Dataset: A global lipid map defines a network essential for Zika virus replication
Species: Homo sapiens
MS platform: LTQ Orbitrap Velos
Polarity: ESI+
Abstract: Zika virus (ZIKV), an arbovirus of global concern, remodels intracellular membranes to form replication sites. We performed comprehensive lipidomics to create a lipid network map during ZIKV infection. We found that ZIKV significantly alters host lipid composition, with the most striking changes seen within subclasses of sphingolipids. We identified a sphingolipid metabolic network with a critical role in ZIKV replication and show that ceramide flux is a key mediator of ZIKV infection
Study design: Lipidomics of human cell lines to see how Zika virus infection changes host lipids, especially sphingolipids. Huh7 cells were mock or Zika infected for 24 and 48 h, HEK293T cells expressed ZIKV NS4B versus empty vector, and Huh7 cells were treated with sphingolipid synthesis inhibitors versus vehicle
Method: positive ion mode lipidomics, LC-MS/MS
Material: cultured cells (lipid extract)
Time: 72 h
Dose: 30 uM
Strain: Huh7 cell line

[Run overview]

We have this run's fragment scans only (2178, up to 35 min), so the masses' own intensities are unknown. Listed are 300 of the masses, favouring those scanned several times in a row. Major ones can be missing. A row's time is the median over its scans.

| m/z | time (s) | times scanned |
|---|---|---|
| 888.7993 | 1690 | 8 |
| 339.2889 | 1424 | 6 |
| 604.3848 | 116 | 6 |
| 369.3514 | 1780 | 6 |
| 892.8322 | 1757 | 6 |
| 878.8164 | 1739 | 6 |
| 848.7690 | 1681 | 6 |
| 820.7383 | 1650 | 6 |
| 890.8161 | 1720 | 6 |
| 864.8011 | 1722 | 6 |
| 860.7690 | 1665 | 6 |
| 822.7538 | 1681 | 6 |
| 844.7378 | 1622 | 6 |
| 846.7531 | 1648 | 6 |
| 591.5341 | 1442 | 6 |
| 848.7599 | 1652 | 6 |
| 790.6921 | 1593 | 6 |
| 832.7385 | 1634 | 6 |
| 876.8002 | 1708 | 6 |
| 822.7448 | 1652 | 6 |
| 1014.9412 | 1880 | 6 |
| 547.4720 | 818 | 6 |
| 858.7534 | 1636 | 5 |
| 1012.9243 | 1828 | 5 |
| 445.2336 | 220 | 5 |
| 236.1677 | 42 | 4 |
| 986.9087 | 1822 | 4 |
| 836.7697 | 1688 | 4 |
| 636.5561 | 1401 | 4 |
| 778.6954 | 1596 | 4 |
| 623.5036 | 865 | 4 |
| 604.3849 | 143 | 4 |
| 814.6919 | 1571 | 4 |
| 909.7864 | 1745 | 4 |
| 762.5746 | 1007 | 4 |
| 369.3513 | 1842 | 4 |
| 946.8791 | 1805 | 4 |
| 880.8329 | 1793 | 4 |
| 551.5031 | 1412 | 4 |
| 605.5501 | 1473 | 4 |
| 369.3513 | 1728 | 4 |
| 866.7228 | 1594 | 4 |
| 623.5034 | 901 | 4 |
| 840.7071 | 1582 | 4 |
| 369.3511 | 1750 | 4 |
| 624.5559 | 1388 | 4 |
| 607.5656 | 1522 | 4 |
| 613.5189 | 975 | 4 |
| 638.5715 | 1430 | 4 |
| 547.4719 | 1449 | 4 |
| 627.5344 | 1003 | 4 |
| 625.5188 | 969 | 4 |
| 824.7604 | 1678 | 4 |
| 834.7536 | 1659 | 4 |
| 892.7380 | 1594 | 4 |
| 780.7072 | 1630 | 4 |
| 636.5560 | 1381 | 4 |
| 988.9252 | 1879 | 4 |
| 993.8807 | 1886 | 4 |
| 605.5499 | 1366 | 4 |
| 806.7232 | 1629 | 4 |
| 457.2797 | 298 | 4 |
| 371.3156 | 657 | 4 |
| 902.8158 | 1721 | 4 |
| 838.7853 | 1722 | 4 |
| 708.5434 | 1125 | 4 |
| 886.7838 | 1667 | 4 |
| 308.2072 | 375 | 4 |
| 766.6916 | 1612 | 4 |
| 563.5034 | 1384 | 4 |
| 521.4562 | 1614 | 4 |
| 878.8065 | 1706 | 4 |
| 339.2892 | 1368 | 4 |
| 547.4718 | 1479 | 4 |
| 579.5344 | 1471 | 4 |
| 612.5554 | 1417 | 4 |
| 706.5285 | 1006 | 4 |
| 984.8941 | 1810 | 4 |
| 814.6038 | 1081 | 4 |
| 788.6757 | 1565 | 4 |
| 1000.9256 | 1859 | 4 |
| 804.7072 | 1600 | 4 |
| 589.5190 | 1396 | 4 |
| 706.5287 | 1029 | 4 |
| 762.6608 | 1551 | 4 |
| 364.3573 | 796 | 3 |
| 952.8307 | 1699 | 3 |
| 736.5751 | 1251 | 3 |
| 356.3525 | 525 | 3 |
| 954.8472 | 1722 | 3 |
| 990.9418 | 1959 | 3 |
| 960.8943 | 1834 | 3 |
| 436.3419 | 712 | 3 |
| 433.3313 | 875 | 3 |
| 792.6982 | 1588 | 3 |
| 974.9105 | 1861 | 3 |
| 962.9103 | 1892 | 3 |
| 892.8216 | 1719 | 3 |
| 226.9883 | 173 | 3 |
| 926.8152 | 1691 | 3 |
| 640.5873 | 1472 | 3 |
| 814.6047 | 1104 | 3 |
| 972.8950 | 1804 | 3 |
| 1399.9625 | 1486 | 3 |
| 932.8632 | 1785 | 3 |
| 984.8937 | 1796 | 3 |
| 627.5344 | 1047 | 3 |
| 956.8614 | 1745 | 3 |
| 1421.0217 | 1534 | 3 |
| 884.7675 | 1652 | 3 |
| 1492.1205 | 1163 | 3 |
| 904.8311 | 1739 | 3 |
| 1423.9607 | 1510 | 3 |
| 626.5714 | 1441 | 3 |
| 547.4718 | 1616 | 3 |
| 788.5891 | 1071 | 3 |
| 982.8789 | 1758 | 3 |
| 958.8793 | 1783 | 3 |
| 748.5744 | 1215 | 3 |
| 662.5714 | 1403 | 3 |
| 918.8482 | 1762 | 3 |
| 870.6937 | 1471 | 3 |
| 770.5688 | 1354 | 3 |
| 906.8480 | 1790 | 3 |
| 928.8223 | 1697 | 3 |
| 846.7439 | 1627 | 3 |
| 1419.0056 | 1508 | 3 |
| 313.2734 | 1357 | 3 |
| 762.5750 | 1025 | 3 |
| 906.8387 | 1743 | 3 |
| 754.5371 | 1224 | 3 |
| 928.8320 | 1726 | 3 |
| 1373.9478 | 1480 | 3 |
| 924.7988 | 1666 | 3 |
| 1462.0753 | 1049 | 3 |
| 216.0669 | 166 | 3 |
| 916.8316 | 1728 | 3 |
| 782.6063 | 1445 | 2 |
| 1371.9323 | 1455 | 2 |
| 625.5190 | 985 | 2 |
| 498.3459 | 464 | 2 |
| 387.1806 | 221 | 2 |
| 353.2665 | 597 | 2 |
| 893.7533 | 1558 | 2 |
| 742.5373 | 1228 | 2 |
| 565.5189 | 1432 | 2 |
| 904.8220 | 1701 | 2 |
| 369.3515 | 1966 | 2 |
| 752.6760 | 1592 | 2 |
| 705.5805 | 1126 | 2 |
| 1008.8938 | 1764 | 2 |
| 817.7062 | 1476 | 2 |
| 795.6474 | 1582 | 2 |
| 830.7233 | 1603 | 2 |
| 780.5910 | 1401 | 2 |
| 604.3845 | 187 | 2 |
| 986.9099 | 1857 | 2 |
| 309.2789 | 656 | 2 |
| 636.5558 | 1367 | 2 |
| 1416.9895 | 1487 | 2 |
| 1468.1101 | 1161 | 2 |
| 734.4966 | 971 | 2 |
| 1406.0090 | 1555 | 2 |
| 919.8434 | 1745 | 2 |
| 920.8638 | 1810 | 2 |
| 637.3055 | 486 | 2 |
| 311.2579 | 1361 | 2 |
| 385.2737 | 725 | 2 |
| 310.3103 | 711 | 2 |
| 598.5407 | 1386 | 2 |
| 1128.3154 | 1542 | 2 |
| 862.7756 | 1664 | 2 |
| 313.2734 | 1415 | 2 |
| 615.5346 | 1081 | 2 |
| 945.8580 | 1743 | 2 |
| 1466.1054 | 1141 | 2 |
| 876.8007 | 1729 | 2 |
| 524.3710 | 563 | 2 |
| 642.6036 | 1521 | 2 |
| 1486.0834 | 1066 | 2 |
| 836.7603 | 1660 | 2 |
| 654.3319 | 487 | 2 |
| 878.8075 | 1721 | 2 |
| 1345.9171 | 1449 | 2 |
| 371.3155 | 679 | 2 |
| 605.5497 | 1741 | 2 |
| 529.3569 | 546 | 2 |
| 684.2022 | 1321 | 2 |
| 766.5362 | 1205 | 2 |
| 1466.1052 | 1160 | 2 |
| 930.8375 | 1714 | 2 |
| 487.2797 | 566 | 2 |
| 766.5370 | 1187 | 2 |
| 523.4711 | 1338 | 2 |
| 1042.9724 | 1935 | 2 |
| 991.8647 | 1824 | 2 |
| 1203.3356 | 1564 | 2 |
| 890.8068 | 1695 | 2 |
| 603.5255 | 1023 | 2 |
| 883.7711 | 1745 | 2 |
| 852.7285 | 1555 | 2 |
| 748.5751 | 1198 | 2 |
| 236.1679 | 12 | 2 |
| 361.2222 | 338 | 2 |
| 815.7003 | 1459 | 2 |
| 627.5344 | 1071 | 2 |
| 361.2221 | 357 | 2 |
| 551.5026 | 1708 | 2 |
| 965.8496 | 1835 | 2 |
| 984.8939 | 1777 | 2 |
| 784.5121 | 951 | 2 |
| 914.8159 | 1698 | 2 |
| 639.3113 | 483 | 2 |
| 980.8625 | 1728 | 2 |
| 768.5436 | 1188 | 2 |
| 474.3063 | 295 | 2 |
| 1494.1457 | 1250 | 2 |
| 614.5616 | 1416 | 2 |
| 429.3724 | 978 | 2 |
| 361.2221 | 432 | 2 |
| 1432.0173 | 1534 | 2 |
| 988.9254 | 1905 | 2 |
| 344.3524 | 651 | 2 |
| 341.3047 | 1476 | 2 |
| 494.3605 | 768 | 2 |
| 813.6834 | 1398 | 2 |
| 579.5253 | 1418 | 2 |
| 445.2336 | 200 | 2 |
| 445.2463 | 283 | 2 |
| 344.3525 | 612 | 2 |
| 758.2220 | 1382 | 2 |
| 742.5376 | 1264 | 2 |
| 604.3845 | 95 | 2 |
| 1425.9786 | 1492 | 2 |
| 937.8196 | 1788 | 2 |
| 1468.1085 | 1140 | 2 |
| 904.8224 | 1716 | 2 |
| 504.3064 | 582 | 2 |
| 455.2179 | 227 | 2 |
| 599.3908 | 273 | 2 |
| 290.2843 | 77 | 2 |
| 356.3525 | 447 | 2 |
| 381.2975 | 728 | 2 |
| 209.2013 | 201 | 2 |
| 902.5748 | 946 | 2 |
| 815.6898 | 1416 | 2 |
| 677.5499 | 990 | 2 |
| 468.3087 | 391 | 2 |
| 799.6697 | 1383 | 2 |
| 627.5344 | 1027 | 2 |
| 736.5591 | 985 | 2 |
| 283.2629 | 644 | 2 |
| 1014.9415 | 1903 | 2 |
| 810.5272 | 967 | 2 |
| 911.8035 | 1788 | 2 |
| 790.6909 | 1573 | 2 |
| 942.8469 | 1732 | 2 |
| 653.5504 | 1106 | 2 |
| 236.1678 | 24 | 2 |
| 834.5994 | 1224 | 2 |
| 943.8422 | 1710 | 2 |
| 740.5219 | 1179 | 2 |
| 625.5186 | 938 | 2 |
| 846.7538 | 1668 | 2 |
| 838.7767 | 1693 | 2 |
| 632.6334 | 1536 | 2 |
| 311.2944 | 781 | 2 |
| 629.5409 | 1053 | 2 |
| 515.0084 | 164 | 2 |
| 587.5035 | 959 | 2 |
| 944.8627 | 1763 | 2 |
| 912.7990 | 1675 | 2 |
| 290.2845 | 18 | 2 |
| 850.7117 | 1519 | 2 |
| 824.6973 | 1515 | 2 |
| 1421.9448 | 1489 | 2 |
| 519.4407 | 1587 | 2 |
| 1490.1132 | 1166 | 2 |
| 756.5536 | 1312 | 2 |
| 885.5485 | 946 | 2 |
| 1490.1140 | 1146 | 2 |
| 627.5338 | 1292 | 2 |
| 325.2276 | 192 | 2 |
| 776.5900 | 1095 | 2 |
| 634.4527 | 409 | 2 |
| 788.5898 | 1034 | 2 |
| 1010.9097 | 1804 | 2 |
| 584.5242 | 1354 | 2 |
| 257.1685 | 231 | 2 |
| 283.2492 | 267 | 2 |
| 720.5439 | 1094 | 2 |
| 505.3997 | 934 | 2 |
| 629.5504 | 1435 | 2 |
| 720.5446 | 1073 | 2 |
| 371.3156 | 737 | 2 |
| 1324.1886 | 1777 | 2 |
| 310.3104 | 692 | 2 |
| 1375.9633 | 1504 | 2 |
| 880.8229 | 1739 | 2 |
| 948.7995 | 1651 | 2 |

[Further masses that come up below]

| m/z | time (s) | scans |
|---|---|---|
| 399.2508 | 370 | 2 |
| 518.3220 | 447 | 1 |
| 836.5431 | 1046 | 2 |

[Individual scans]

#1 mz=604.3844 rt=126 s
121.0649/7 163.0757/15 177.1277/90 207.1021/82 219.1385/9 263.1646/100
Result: Likely Cc1cc(CCC(=O)OCCOCCOCCOC(=O)CCc2cc(C)c(O)c(C(C)(C)C)c2)cc(C(C)(C)C)c1O (C34H50O8, [M+NH4]+). (p = 0.83). Likely class: Benzene and substituted derivatives.
Chance of each structure for C34H50O8 [M+NH4]+:
  0.83 Cc1cc(CCC(=O)OCCOCCOCCOC(=O)CCc2cc(C)c(O)c(C(C)(C)C)c2)cc(C(C)(C)C)c1O
  0.17 none of these
Peak formulas, by exact mass:
  263.1646 = C16H23O3+
  219.1385 = C14H19O2+
  207.1021 = C12H15O3+
  177.1277 = C12H17O+
  163.0757 = C10H11O2+
  121.0649 = C8H9O+

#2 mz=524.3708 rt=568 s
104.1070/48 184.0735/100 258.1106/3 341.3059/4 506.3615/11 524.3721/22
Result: Level 3: LPC 18:0 | C26H54NO7P | [M+H]+.
Peak formulas, by exact mass:
  524.3721 = precursor
  506.3615 = C26H53NO6P+
  184.0735 = C5H15NO4P+
  104.1070 = C5H14NO+

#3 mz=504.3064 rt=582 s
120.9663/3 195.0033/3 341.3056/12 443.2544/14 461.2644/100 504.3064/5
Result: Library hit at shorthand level: LPE 18:0 | C23H48NO7P | [M+Na]+.
Peak formulas, by exact mass:
  504.3064 = precursor
  461.2644 = C21H43NaO7P+
  443.2544 = C21H41NaO6P+
  341.3056 = C21H41O3+
  195.0033 = C3H9NaO6P+

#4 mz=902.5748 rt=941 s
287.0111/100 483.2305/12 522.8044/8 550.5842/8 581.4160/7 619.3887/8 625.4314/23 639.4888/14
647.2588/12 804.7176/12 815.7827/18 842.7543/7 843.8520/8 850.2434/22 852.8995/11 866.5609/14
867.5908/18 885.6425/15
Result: Tentatively the lipid PI 38:5 (C47H81O13P, [M+NH4]+). (p = 0.58).
Peak formulas, by exact mass:
  639.4888 = C40H65NO5+•
  625.4314 = C35H61O9+
  581.4160 = C30H62O8P+
  287.0111 = C14H8O5P+

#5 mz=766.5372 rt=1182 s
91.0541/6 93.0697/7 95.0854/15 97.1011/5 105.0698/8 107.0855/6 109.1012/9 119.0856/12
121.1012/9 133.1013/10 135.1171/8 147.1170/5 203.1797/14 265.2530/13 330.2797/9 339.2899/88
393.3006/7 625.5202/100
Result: [M+H]+ of PE 38:5, C43H76NO8P (rule-based lipid annotation).
Peak formulas, by exact mass:
  625.5202 = C41H69O4+
  393.3006 = C24H41O4+
  339.2899 = C21H39O3+
  330.2797 = C22H36NO+
  265.2530 = C18H33O+
  203.1797 = C15H23+
  147.1170 = C11H15+
  135.1171 = C10H15+
  133.1013 = C10H13+
  121.1012 = C9H13+
  119.0856 = C9H11+
  109.1012 = C8H13+
  107.0855 = C8H11+
  105.0698 = C8H9+
  97.1011 = C7H13+
  95.0854 = C7H11+
  93.0697 = C7H9+
  91.0541 = C7H7+

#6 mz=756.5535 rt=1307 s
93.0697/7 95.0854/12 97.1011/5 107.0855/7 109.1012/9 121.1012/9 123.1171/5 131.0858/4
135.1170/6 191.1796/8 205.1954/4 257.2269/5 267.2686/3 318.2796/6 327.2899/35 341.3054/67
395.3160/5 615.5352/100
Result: phosphatidylethanolamine; PE 37:3; C42H78NO8P; [M+H]+.
Peak formulas, by exact mass:
  615.5352 = C40H71O4+
  395.3160 = C24H43O4+
  341.3054 = C21H41O3+
  327.2899 = C20H39O3+
  318.2796 = C21H36NO+
  257.2269 = C19H29+
  205.1954 = C15H25+
  191.1796 = C14H23+
  135.1170 = C10H15+
  123.1171 = C9H15+
  121.1012 = C9H13+
  109.1012 = C8H13+
  107.0855 = C8H11+
  97.1011 = C7H13+
  95.0854 = C7H11+
  93.0697 = C7H9+

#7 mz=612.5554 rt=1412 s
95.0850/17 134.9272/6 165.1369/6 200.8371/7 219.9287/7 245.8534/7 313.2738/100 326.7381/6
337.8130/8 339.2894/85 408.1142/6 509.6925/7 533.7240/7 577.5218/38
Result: The fragments point to diacylglycerol: DG 16:0_18:1, C37H70O5, [M+NH4]+. Chain lengths come from the fragments; sn-positions and double-bond positions are open.
Peak formulas, by exact mass:
  577.5218 = C37H69O4+
  339.2894 = C21H39O3+
  313.2738 = C19H37O3+
  95.0850 = C7H11+

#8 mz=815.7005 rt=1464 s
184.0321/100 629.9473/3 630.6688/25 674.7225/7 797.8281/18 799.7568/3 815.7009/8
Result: Tentatively the lipid SM 42:1;O2 (C47H95N2O6P, [M+H]+). A better scan would help confirm this. (p = 0.66)

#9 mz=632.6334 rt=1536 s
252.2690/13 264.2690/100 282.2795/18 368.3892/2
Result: ceramide; Cer 18:1;O2/24:0; C42H83NO3; [M+H-H2O]+. Double-bond positions are not determined.
Peak formulas, by exact mass:
  282.2795 = C18H36NO+
  264.2690 = C18H34N+
  252.2690 = C17H34N+

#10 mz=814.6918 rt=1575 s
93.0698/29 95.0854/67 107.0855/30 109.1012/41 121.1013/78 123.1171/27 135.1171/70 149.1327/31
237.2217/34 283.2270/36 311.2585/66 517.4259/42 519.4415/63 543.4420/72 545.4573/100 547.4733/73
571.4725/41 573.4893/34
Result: triacylglycerol; TG 48:5; C51H88O6; [M+NH4]+.
Peak formulas, by exact mass:
  573.4893 = C37H65O4+
  571.4725 = C37H63O4+
  547.4733 = C35H63O4+
  545.4573 = C35H61O4+
  543.4420 = C35H59O4+
  519.4415 = C33H59O4+
  517.4259 = C33H57O4+
  311.2585 = C19H35O3+
  283.2270 = C17H31O3+
  237.2217 = C16H29O+
  149.1327 = C11H17+
  135.1171 = C10H15+
  123.1171 = C9H15+
  121.1013 = C9H13+
  109.1012 = C8H13+
  107.0855 = C8H11+
  95.0854 = C7H11+
  93.0698 = C7H9+

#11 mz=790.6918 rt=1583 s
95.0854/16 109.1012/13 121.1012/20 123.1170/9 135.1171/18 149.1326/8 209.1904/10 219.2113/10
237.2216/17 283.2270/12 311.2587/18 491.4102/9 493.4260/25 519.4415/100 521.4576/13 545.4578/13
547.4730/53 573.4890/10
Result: Level 3: TG 46:3 | C49H88O6 | [M+NH4]+.
Peak formulas, by exact mass:
  573.4890 = C37H65O4+
  547.4730 = C35H63O4+
  545.4578 = C35H61O4+
  521.4576 = C33H61O4+
  519.4415 = C33H59O4+
  493.4260 = C31H57O4+
  491.4102 = C31H55O4+
  311.2587 = C19H35O3+
  283.2270 = C17H31O3+
  237.2216 = C16H29O+
  219.2113 = C16H27+
  209.1904 = C14H25O+
  149.1326 = C11H17+
  135.1171 = C10H15+
  123.1170 = C9H15+
  121.1012 = C9H13+
  109.1012 = C8H13+
  95.0854 = C7H11+

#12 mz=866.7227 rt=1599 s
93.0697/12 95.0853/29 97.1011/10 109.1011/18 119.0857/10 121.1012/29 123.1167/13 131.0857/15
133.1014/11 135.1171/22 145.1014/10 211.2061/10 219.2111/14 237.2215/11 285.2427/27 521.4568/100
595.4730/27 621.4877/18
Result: Level 3: TG 52:7 | C55H92O6 | [M+NH4]+. Sum composition; the individual chains are not resolved.
Peak formulas, by exact mass:
  621.4877 = C41H65O4+
  595.4730 = C39H63O4+
  521.4568 = C33H61O4+
  285.2427 = C17H33O3+
  237.2215 = C16H29O+
  219.2111 = C16H27+
  211.2061 = C14H27O+
  145.1014 = C11H13+
  135.1171 = C10H15+
  133.1014 = C10H13+
  131.0857 = C10H11+
  123.1167 = C9H15+
  121.1012 = C9H13+
  119.0857 = C9H11+
  109.1011 = C8H13+
  97.1011 = C7H13+
  95.0853 = C7H11+
  93.0697 = C7H9+

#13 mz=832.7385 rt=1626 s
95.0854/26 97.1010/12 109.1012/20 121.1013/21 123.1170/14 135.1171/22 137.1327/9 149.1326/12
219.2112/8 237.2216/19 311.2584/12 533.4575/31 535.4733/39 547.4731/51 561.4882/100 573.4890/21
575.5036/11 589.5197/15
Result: Level 3: TG 49:3 | C52H94O6 | [M+NH4]+. Sum composition; the individual chains are not resolved.
Peak formulas, by exact mass:
  589.5197 = C38H69O4+
  575.5036 = C37H67O4+
  573.4890 = C37H65O4+
  561.4882 = C36H65O4+
  547.4731 = C35H63O4+
  535.4733 = C34H63O4+
  533.4575 = C34H61O4+
  311.2584 = C19H35O3+
  237.2216 = C16H29O+
  219.2112 = C16H27+
  149.1326 = C11H17+
  137.1327 = C10H17+
  135.1171 = C10H15+
  123.1170 = C9H15+
  121.1013 = C9H13+
  109.1012 = C8H13+
  97.1010 = C7H13+
  95.0854 = C7H11+

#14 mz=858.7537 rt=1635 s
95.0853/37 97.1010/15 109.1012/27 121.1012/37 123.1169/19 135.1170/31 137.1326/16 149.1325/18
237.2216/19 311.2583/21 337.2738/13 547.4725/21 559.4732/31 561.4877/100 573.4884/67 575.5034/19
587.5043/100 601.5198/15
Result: Lipid: TG 51:4 (C54H96O6, [M+NH4]+). Sum composition; the individual chains are not resolved.
Peak formulas, by exact mass:
  601.5198 = C39H69O4+
  587.5043 = C38H67O4+
  575.5034 = C37H67O4+
  573.4884 = C37H65O4+
  561.4877 = C36H65O4+
  559.4732 = C36H63O4+
  547.4725 = C35H63O4+
  337.2738 = C21H37O3+
  311.2583 = C19H35O3+
  237.2216 = C16H29O+
  149.1325 = C11H17+
  137.1326 = C10H17+
  135.1170 = C10H15+
  123.1169 = C9H15+
  121.1012 = C9H13+
  109.1012 = C8H13+
  97.1010 = C7H13+
  95.0853 = C7H11+

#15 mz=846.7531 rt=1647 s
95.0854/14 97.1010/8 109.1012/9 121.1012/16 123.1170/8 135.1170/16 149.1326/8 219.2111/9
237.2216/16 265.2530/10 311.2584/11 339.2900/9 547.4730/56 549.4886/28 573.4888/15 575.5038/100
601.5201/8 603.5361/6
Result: Lipid: TG 50:3 (C53H96O6, [M+NH4]+). Sum composition; the individual chains are not resolved.
Peak formulas, by exact mass:
  603.5361 = C39H71O4+
  601.5201 = C39H69O4+
  575.5038 = C37H67O4+
  573.4888 = C37H65O4+
  549.4886 = C35H65O4+
  547.4730 = C35H63O4+
  339.2900 = C21H39O3+
  311.2584 = C19H35O3+
  265.2530 = C18H33O+
  237.2216 = C16H29O+
  219.2111 = C16H27+
  149.1326 = C11H17+
  135.1170 = C10H15+
  123.1170 = C9H15+
  121.1012 = C9H13+
  109.1012 = C8H13+
  97.1010 = C7H13+
  95.0854 = C7H11+

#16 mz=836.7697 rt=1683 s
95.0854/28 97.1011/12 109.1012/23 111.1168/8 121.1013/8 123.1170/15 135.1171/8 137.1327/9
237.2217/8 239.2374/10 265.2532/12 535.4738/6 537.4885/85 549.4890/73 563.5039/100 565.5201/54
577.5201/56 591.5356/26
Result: Lipid: TG 49:1 (C52H98O6, [M+NH4]+).
Peak formulas, by exact mass:
  591.5356 = C38H71O4+
  577.5201 = C37H69O4+
  565.5201 = C36H69O4+
  563.5039 = C36H67O4+
  549.4890 = C35H65O4+
  537.4885 = C34H65O4+
  535.4738 = C34H63O4+
  265.2532 = C18H33O+
  239.2374 = C16H31O+
  237.2217 = C16H29O+
  137.1327 = C10H17+
  135.1171 = C10H15+
  123.1170 = C9H15+
  121.1013 = C9H13+
  111.1168 = C8H15+
  109.1012 = C8H13+
  97.1011 = C7H13+
  95.0854 = C7H11+

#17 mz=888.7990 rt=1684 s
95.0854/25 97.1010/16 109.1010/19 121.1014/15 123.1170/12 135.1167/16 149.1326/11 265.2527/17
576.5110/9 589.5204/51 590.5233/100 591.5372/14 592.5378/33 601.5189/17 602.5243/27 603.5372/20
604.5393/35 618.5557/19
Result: Lipid: TG 53:3 (C56H102O6, [M+NH4]+). Only the total of carbons and double bonds is known.
Peak formulas, by exact mass:
  603.5372 = C39H71O4+
  601.5189 = C39H69O4+
  591.5372 = C38H71O4+
  589.5204 = C38H69O4+
  265.2527 = C18H33O+
  149.1326 = C11H17+
  135.1167 = C10H15+
  123.1170 = C9H15+
  121.1014 = C9H13+
  109.1010 = C8H13+
  97.1010 = C7H13+
  95.0854 = C7H11+

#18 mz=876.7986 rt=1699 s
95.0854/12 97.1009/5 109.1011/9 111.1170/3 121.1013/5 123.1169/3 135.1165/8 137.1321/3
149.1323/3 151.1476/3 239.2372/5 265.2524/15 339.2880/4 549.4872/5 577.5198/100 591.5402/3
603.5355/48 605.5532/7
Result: triacylglycerol; TG 52:2; C55H102O6; [M+NH4]+. Only the total of carbons and double bonds is known.
Peak formulas, by exact mass:
  605.5532 = C39H73O4+
  603.5355 = C39H71O4+
  577.5198 = C37H69O4+
  549.4872 = C35H65O4+
  265.2524 = C18H33O+
  239.2372 = C16H31O+
  135.1165 = C10H15+
  121.1013 = C9H13+
  109.1011 = C8H13+
  97.1009 = C7H13+
  95.0854 = C7H11+

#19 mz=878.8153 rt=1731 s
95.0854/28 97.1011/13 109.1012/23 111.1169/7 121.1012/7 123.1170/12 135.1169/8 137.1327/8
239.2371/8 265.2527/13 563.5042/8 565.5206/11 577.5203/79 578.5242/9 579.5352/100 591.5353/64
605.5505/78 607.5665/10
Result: triacylglycerol; TG 52:1; C55H104O6; [M+NH4]+. Sum composition; the individual chains are not resolved.
Peak formulas, by exact mass:
  607.5665 = C39H75O4+
  605.5505 = C39H73O4+
  591.5353 = C38H71O4+
  579.5352 = C37H71O4+
  577.5203 = C37H69O4+
  565.5206 = C36H69O4+
  563.5042 = C36H67O4+
  265.2527 = C18H33O+
  239.2371 = C16H31O+
  137.1327 = C10H17+
  135.1169 = C10H15+
  123.1170 = C9H15+
  121.1012 = C9H13+
  111.1169 = C8H15+
  109.1012 = C8H13+
  97.1011 = C7H13+
  95.0854 = C7H11+

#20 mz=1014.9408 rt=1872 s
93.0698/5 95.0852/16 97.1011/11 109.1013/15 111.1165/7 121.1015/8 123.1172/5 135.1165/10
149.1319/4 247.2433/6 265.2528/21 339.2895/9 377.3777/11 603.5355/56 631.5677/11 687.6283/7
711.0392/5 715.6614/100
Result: [M+NH4]+ of TG 62:3, C65H120O6 (rule-based lipid annotation). Sum composition; the individual chains are not resolved.
Peak formulas, by exact mass:
  715.6614 = C47H87O4+
  687.6283 = C45H83O4+
  631.5677 = C41H75O4+
  603.5355 = C39H71O4+
  377.3777 = C26H49O+
  339.2895 = C21H39O3+
  265.2528 = C18H33O+
  149.1319 = C11H17+
  135.1165 = C10H15+
  123.1172 = C9H15+
  121.1015 = C9H13+
  111.1165 = C8H15+
  109.1013 = C8H13+
  97.1011 = C7H13+
  95.0852 = C7H11+
  93.0698 = C7H9+

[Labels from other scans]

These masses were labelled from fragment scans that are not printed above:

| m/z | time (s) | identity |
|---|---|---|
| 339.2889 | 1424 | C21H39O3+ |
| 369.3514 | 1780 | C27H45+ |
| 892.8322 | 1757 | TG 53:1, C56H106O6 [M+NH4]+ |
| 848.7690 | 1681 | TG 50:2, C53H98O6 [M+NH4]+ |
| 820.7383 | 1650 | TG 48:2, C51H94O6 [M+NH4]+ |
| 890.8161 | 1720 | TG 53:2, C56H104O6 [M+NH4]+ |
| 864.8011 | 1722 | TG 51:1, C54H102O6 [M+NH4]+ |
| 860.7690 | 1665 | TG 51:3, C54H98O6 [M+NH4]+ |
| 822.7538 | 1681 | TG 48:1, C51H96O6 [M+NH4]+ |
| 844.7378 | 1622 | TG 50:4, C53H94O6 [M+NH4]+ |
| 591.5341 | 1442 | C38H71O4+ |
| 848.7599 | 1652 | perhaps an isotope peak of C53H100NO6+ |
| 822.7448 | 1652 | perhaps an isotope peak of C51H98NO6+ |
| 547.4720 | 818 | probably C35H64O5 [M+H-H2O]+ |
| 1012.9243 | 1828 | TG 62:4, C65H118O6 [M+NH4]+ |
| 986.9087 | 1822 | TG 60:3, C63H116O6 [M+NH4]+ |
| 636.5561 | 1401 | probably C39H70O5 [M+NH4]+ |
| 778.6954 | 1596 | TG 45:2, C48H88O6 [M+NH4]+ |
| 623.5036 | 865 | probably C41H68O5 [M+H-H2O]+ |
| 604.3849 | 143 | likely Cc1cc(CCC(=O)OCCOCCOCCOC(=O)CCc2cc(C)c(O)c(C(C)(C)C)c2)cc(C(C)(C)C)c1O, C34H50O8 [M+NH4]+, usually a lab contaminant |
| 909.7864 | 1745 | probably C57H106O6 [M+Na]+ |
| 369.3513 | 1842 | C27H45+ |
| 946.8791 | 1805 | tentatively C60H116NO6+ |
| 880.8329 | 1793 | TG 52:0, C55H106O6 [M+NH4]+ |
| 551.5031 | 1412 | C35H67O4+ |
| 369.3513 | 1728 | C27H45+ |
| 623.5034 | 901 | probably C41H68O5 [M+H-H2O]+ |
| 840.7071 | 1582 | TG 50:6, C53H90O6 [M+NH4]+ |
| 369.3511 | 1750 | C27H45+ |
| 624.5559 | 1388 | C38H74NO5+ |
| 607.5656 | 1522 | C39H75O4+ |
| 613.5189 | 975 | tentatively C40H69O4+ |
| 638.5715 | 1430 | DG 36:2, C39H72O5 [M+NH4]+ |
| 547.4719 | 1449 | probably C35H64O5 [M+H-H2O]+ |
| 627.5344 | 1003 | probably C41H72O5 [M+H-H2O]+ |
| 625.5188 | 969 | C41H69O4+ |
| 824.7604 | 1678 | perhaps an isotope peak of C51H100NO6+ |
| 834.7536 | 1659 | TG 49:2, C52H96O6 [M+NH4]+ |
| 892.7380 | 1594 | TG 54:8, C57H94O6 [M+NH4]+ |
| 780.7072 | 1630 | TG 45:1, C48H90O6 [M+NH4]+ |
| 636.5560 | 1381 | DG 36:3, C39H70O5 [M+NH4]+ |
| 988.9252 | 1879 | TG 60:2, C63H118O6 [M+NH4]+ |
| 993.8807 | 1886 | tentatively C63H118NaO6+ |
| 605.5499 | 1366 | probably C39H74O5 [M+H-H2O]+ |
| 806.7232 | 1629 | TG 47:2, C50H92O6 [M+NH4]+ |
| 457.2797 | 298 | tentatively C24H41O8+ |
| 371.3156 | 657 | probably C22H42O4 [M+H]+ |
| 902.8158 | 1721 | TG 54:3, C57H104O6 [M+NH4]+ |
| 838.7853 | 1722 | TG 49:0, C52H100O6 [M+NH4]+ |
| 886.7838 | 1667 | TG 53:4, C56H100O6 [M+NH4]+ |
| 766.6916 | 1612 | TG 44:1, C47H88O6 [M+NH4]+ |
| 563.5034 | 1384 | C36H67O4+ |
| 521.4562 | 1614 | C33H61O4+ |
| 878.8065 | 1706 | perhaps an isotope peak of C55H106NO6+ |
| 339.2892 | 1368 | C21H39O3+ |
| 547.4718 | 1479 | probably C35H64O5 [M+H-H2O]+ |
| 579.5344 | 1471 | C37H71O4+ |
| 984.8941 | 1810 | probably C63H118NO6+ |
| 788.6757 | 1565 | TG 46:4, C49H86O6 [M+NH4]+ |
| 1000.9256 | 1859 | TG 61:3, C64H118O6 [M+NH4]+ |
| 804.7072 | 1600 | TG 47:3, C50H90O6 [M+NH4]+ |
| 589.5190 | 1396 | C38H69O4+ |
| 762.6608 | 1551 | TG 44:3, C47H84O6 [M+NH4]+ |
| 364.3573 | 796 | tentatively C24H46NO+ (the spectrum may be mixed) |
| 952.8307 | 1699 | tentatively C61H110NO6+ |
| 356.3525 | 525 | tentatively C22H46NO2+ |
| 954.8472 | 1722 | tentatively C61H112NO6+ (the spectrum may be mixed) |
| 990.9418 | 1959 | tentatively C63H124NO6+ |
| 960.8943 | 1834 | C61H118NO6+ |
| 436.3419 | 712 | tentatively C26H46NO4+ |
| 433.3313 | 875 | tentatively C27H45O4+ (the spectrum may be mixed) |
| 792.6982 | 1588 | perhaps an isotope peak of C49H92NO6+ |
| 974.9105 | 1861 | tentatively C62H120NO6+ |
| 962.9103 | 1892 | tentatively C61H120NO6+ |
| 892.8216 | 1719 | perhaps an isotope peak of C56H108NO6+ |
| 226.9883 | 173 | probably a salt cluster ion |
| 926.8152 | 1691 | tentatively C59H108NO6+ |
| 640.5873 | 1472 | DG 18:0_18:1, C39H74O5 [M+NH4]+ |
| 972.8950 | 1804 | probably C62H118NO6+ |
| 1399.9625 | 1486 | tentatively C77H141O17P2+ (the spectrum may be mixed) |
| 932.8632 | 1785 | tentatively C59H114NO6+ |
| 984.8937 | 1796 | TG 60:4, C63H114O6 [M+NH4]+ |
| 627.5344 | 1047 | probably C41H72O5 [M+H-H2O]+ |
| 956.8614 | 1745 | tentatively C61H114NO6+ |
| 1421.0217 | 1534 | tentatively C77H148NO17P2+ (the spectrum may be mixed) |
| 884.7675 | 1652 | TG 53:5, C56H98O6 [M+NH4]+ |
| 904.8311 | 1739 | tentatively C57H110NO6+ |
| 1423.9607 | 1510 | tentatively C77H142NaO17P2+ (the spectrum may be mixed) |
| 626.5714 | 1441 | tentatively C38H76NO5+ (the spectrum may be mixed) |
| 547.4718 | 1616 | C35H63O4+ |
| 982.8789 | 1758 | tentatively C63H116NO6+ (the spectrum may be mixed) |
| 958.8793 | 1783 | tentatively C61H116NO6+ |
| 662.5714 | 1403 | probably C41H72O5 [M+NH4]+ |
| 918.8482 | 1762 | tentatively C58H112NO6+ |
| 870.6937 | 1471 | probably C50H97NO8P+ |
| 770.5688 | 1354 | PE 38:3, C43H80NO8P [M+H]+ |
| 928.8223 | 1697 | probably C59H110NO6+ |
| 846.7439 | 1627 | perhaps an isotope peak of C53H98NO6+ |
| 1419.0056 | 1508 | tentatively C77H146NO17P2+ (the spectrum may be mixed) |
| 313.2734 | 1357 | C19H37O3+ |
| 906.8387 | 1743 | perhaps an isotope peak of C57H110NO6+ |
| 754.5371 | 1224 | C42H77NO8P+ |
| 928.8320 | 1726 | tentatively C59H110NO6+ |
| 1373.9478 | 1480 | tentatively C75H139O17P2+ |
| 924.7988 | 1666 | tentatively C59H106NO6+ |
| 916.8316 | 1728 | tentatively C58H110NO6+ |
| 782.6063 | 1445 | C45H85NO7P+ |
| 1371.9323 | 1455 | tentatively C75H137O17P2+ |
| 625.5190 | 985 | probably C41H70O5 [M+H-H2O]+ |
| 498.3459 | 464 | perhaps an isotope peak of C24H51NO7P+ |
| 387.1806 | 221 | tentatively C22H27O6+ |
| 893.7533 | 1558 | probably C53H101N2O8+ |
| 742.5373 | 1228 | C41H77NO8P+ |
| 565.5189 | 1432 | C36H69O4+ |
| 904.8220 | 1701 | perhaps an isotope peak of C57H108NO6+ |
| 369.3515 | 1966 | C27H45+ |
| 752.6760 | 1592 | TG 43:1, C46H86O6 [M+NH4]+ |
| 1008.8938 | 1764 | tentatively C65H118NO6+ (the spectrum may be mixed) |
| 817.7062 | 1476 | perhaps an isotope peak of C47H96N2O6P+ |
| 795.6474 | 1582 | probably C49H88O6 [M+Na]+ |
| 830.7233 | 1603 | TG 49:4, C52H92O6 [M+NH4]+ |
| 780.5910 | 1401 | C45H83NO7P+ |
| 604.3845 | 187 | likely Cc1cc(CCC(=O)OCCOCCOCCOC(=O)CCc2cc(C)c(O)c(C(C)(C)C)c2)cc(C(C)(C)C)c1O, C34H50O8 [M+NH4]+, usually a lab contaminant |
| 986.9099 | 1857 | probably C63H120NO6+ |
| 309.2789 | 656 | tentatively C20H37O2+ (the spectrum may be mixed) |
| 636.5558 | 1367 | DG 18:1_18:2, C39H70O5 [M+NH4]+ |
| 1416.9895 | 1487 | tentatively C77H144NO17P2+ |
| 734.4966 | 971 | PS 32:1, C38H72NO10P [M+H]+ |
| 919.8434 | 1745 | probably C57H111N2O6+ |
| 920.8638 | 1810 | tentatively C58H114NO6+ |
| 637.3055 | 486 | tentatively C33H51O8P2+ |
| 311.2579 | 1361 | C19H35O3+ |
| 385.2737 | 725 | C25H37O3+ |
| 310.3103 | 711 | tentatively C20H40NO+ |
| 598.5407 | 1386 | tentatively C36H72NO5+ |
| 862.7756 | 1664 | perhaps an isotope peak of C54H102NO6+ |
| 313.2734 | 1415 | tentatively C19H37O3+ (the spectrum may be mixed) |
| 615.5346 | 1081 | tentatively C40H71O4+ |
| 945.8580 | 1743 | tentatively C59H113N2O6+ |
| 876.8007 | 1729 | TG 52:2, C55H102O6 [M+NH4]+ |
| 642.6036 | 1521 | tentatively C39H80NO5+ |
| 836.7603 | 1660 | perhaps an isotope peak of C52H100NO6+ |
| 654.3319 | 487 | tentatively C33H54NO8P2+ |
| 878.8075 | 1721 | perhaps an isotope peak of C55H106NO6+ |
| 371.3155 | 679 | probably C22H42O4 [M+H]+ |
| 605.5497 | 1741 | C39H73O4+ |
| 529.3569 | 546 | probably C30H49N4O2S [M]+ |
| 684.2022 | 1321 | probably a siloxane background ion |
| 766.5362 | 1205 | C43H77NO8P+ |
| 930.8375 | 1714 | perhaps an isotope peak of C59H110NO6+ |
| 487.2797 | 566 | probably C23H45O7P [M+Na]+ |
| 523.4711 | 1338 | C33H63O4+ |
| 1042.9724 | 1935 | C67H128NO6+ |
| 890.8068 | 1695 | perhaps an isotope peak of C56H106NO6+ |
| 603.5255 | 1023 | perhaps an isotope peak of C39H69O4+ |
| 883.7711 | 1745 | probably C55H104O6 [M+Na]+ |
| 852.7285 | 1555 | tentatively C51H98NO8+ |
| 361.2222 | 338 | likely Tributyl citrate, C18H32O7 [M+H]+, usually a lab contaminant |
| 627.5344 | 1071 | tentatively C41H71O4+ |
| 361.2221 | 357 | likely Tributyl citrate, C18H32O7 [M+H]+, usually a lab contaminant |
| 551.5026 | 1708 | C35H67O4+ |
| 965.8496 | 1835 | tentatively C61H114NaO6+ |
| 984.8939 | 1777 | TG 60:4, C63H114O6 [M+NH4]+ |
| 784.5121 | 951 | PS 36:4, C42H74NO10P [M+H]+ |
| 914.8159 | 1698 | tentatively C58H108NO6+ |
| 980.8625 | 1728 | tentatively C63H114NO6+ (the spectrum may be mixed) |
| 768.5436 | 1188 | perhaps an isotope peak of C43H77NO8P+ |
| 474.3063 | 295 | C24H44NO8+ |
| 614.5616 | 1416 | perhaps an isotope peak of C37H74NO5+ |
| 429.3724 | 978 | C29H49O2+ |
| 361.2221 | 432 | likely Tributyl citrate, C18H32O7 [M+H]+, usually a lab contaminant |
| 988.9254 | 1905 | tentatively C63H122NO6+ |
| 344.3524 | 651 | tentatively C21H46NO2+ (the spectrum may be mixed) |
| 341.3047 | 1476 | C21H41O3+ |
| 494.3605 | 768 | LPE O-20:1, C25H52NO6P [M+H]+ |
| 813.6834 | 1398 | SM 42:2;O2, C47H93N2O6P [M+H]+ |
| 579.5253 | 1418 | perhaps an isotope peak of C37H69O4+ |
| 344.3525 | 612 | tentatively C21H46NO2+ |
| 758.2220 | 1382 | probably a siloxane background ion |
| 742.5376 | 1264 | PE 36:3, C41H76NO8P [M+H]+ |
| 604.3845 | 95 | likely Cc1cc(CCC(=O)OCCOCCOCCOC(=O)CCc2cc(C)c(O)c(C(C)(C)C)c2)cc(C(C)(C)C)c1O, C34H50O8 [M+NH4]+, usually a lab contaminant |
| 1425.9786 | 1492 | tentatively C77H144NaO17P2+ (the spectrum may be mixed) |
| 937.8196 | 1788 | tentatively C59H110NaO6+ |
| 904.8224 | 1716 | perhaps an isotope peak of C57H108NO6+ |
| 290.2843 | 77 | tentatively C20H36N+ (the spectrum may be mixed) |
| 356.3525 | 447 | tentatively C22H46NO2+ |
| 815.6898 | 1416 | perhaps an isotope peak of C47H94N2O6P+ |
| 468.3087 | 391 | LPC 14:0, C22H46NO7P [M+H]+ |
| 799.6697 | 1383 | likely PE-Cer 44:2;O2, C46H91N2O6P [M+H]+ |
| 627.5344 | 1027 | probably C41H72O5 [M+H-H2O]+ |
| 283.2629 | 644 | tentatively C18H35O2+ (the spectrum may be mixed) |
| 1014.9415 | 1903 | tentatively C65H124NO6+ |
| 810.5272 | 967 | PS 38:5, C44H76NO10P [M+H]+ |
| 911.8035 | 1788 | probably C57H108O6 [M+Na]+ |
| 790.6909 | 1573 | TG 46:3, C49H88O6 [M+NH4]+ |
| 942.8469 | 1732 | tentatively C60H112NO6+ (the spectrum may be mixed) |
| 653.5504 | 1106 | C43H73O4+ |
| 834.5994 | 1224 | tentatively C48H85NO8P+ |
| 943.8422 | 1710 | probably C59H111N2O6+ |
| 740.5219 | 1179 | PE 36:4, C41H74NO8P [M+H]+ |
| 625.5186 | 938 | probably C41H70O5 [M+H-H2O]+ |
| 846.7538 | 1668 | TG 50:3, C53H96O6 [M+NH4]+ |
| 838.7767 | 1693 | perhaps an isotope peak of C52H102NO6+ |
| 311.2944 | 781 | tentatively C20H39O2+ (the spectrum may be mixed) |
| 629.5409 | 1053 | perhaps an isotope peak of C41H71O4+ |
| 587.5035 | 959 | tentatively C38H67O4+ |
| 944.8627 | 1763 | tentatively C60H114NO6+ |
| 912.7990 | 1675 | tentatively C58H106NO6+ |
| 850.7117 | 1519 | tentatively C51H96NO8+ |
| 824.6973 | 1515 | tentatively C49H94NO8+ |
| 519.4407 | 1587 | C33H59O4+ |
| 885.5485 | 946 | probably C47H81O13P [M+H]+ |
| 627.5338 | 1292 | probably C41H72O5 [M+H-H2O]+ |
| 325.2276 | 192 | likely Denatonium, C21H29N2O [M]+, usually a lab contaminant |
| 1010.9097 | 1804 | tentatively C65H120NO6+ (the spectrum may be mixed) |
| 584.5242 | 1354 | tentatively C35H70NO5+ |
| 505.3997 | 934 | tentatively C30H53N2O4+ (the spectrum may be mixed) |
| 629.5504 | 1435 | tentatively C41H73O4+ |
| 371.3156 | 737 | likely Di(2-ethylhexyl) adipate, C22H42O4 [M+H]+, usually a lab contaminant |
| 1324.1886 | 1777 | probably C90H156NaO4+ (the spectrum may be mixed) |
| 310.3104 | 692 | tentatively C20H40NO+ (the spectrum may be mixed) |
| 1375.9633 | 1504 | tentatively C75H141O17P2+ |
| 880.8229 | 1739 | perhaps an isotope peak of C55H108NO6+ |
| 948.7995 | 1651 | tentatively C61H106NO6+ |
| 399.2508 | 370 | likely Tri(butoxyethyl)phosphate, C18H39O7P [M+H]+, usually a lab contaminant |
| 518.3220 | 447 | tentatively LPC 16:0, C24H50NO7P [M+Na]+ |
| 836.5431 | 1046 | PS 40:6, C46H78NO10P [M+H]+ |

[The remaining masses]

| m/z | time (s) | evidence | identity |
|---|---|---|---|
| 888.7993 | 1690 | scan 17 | TG 53:3, C56H102O6 [M+NH4]+ |
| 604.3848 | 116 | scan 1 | likely Cc1cc(CCC(=O)OCCOCCOCCOC(=O)CCc2cc(C)c(O)c(C(C)(C)C)c2)cc(C(C)(C)C)c1O, C34H50O8 [M+NH4]+, usually a lab contaminant |
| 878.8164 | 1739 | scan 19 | TG 52:1, C55H104O6 [M+NH4]+ |
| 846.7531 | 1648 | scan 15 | TG 50:3, C53H96O6 [M+NH4]+ |
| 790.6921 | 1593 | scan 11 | TG 46:3, C49H88O6 [M+NH4]+ |
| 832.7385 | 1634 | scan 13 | TG 49:3, C52H94O6 [M+NH4]+ |
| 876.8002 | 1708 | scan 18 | TG 52:2, C55H102O6 [M+NH4]+ |
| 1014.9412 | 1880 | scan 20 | TG 62:3, C65H120O6 [M+NH4]+ |
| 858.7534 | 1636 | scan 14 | TG 51:4, C54H96O6 [M+NH4]+ |
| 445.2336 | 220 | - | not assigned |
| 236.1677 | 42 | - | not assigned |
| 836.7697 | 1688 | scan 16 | TG 49:1, C52H98O6 [M+NH4]+ |
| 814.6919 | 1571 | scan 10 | TG 48:5, C51H88O6 [M+NH4]+ |
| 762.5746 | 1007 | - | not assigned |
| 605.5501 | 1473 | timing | probably [M+H-H2O]+ of the molecule that gives 640.5873 (DG 18:0_18:1) |
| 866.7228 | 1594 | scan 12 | TG 52:7, C55H92O6 [M+NH4]+ |
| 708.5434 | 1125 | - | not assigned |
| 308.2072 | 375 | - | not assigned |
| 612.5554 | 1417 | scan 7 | DG 16:0_18:1, C37H70O5 [M+NH4]+ |
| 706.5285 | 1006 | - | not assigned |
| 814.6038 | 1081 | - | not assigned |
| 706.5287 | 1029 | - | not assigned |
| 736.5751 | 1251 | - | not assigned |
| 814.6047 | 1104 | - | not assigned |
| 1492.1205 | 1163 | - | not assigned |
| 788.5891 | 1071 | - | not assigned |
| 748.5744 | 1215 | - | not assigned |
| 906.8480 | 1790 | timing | probably [M+NH4]+ of the molecule that gives 911.8035 (C57H108O6) |
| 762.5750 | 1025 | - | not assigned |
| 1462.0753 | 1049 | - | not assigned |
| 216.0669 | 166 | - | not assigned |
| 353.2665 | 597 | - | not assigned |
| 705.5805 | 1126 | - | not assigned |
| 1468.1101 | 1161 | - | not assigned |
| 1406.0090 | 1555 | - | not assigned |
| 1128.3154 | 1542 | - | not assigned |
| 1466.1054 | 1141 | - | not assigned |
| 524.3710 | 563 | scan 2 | LPC 18:0, C26H54NO7P [M+H]+ |
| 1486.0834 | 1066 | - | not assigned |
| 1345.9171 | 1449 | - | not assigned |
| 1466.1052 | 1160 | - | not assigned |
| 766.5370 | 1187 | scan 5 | PE 38:5, C43H76NO8P [M+H]+ |
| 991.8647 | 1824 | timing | probably [M+Na]+ of the molecule that gives 986.9087 (TG 60:3) |
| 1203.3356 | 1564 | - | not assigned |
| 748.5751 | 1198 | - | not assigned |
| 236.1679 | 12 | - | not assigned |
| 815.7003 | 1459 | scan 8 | tentatively SM 42:1;O2, C47H95N2O6P [M+H]+ |
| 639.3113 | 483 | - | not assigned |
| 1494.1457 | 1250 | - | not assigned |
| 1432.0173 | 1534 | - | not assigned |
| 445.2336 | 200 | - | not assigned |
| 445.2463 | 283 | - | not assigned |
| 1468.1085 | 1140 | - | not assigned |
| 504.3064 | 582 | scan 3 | putatively LPE 18:0, C23H48NO7P [M+Na]+ |
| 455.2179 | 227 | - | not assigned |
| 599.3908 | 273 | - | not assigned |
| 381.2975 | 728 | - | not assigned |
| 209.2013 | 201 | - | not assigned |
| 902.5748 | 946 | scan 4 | tentatively PI 38:5, C47H81O13P [M+NH4]+ |
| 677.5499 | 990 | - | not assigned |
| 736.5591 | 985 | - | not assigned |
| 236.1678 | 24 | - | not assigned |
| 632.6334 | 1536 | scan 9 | Cer 18:1;O2/24:0, C42H83NO3 [M+H-H2O]+ |
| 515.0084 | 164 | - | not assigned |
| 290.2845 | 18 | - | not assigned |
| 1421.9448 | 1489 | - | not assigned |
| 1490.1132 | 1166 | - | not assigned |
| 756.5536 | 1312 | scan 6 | PE 37:3, C42H78NO8P [M+H]+ |
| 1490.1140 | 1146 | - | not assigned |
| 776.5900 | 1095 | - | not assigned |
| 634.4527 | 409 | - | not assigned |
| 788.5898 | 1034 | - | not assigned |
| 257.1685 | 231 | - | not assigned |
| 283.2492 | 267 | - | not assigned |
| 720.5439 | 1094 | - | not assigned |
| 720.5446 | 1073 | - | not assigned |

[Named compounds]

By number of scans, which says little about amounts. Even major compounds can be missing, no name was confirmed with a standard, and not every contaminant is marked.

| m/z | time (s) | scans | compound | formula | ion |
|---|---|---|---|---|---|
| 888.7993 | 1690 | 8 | TG 53:3 | C56H102O6 | [M+NH4]+ |
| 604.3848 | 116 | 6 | likely Cc1cc(CCC(=O)OCCOCCOCCOC(=O)CCc2cc(C)c(O)c(C(C)(C)C)c2)cc(C(C)(C)C)c1O, usually a lab contaminant | C34H50O8 | [M+NH4]+ |
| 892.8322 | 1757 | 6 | TG 53:1 | C56H106O6 | [M+NH4]+ |
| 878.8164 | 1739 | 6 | TG 52:1 | C55H104O6 | [M+NH4]+ |
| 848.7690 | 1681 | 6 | TG 50:2 | C53H98O6 | [M+NH4]+ |
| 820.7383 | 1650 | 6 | TG 48:2 | C51H94O6 | [M+NH4]+ |
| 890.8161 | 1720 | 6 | TG 53:2 | C56H104O6 | [M+NH4]+ |
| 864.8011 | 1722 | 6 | TG 51:1 | C54H102O6 | [M+NH4]+ |
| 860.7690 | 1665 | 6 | TG 51:3 | C54H98O6 | [M+NH4]+ |
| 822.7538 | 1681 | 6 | TG 48:1 | C51H96O6 | [M+NH4]+ |
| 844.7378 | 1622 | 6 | TG 50:4 | C53H94O6 | [M+NH4]+ |
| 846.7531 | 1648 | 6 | TG 50:3 | C53H96O6 | [M+NH4]+ |
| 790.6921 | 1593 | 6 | TG 46:3 | C49H88O6 | [M+NH4]+ |
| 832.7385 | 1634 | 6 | TG 49:3 | C52H94O6 | [M+NH4]+ |
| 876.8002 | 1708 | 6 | TG 52:2 | C55H102O6 | [M+NH4]+ |
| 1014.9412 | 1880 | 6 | TG 62:3 | C65H120O6 | [M+NH4]+ |
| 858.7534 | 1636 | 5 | TG 51:4 | C54H96O6 | [M+NH4]+ |
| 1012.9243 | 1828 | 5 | TG 62:4 | C65H118O6 | [M+NH4]+ |
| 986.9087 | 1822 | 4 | TG 60:3 | C63H116O6 | [M+NH4]+ |
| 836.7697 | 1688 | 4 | TG 49:1 | C52H98O6 | [M+NH4]+ |
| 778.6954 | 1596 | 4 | TG 45:2 | C48H88O6 | [M+NH4]+ |
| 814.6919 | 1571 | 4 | TG 48:5 | C51H88O6 | [M+NH4]+ |
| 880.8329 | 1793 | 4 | TG 52:0 | C55H106O6 | [M+NH4]+ |
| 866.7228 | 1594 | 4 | TG 52:7 | C55H92O6 | [M+NH4]+ |
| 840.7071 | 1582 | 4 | TG 50:6 | C53H90O6 | [M+NH4]+ |
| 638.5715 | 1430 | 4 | DG 36:2 | C39H72O5 | [M+NH4]+ |
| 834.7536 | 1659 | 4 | TG 49:2 | C52H96O6 | [M+NH4]+ |
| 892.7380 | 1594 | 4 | TG 54:8 | C57H94O6 | [M+NH4]+ |
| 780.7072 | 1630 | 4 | TG 45:1 | C48H90O6 | [M+NH4]+ |
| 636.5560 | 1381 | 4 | DG 36:3 | C39H70O5 | [M+NH4]+ |
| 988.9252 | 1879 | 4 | TG 60:2 | C63H118O6 | [M+NH4]+ |
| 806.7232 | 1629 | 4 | TG 47:2 | C50H92O6 | [M+NH4]+ |
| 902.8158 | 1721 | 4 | TG 54:3 | C57H104O6 | [M+NH4]+ |
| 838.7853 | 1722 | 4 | TG 49:0 | C52H100O6 | [M+NH4]+ |
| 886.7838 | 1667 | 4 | TG 53:4 | C56H100O6 | [M+NH4]+ |
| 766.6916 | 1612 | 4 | TG 44:1 | C47H88O6 | [M+NH4]+ |
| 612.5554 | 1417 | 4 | DG 16:0_18:1 | C37H70O5 | [M+NH4]+ |
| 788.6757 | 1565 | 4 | TG 46:4 | C49H86O6 | [M+NH4]+ |
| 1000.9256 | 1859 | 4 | TG 61:3 | C64H118O6 | [M+NH4]+ |
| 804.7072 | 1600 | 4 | TG 47:3 | C50H90O6 | [M+NH4]+ |
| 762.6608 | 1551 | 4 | TG 44:3 | C47H84O6 | [M+NH4]+ |
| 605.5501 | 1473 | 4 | DG 18:0_18:1 | C39H74O5 | probably [M+H-H2O]+ |
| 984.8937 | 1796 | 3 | TG 60:4 | C63H114O6 | [M+NH4]+ |
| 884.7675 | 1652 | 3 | TG 53:5 | C56H98O6 | [M+NH4]+ |
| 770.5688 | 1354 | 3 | PE 38:3 | C43H80NO8P | [M+H]+ |
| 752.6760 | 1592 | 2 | TG 43:1 | C46H86O6 | [M+NH4]+ |
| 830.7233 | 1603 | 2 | TG 49:4 | C52H92O6 | [M+NH4]+ |
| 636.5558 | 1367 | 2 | DG 18:1_18:2 | C39H70O5 | [M+NH4]+ |
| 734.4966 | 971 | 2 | PS 32:1 | C38H72NO10P | [M+H]+ |
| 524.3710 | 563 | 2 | LPC 18:0 | C26H54NO7P | [M+H]+ |
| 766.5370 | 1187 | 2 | PE 38:5 | C43H76NO8P | [M+H]+ |
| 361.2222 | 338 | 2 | likely Tributyl citrate, usually a lab contaminant | C18H32O7 | [M+H]+ |
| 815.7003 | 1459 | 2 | tentatively SM 42:1;O2 | C47H95N2O6P | [M+H]+ |
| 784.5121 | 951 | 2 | PS 36:4 | C42H74NO10P | [M+H]+ |
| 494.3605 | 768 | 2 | LPE O-20:1 | C25H52NO6P | [M+H]+ |
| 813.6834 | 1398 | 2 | SM 42:2;O2 | C47H93N2O6P | [M+H]+ |
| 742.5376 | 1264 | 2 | PE 36:3 | C41H76NO8P | [M+H]+ |
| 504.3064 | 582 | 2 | putatively LPE 18:0 | C23H48NO7P | [M+Na]+ |
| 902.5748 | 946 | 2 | tentatively PI 38:5 | C47H81O13P | [M+NH4]+ |
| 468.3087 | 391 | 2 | LPC 14:0 | C22H46NO7P | [M+H]+ |
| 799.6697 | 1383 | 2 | likely PE-Cer 44:2;O2 | C46H91N2O6P | [M+H]+ |
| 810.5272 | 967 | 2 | PS 38:5 | C44H76NO10P | [M+H]+ |
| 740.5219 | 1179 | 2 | PE 36:4 | C41H74NO8P | [M+H]+ |
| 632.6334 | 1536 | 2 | Cer 18:1;O2/24:0 | C42H83NO3 | [M+H-H2O]+ |
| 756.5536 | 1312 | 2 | PE 37:3 | C42H78NO8P | [M+H]+ |
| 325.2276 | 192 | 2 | likely Denatonium, usually a lab contaminant | C21H29N2O | [M]+ |
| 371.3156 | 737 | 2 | likely Di(2-ethylhexyl) adipate, usually a lab contaminant | C22H42O4 | [M+H]+ |
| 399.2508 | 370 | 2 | likely Tri(butoxyethyl)phosphate, usually a lab contaminant | C18H39O7P | [M+H]+ |
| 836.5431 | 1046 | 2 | PS 40:6 | C46H78NO10P | [M+H]+ |
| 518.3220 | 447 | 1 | tentatively LPC 16:0 | C24H50NO7P | [M+Na]+ |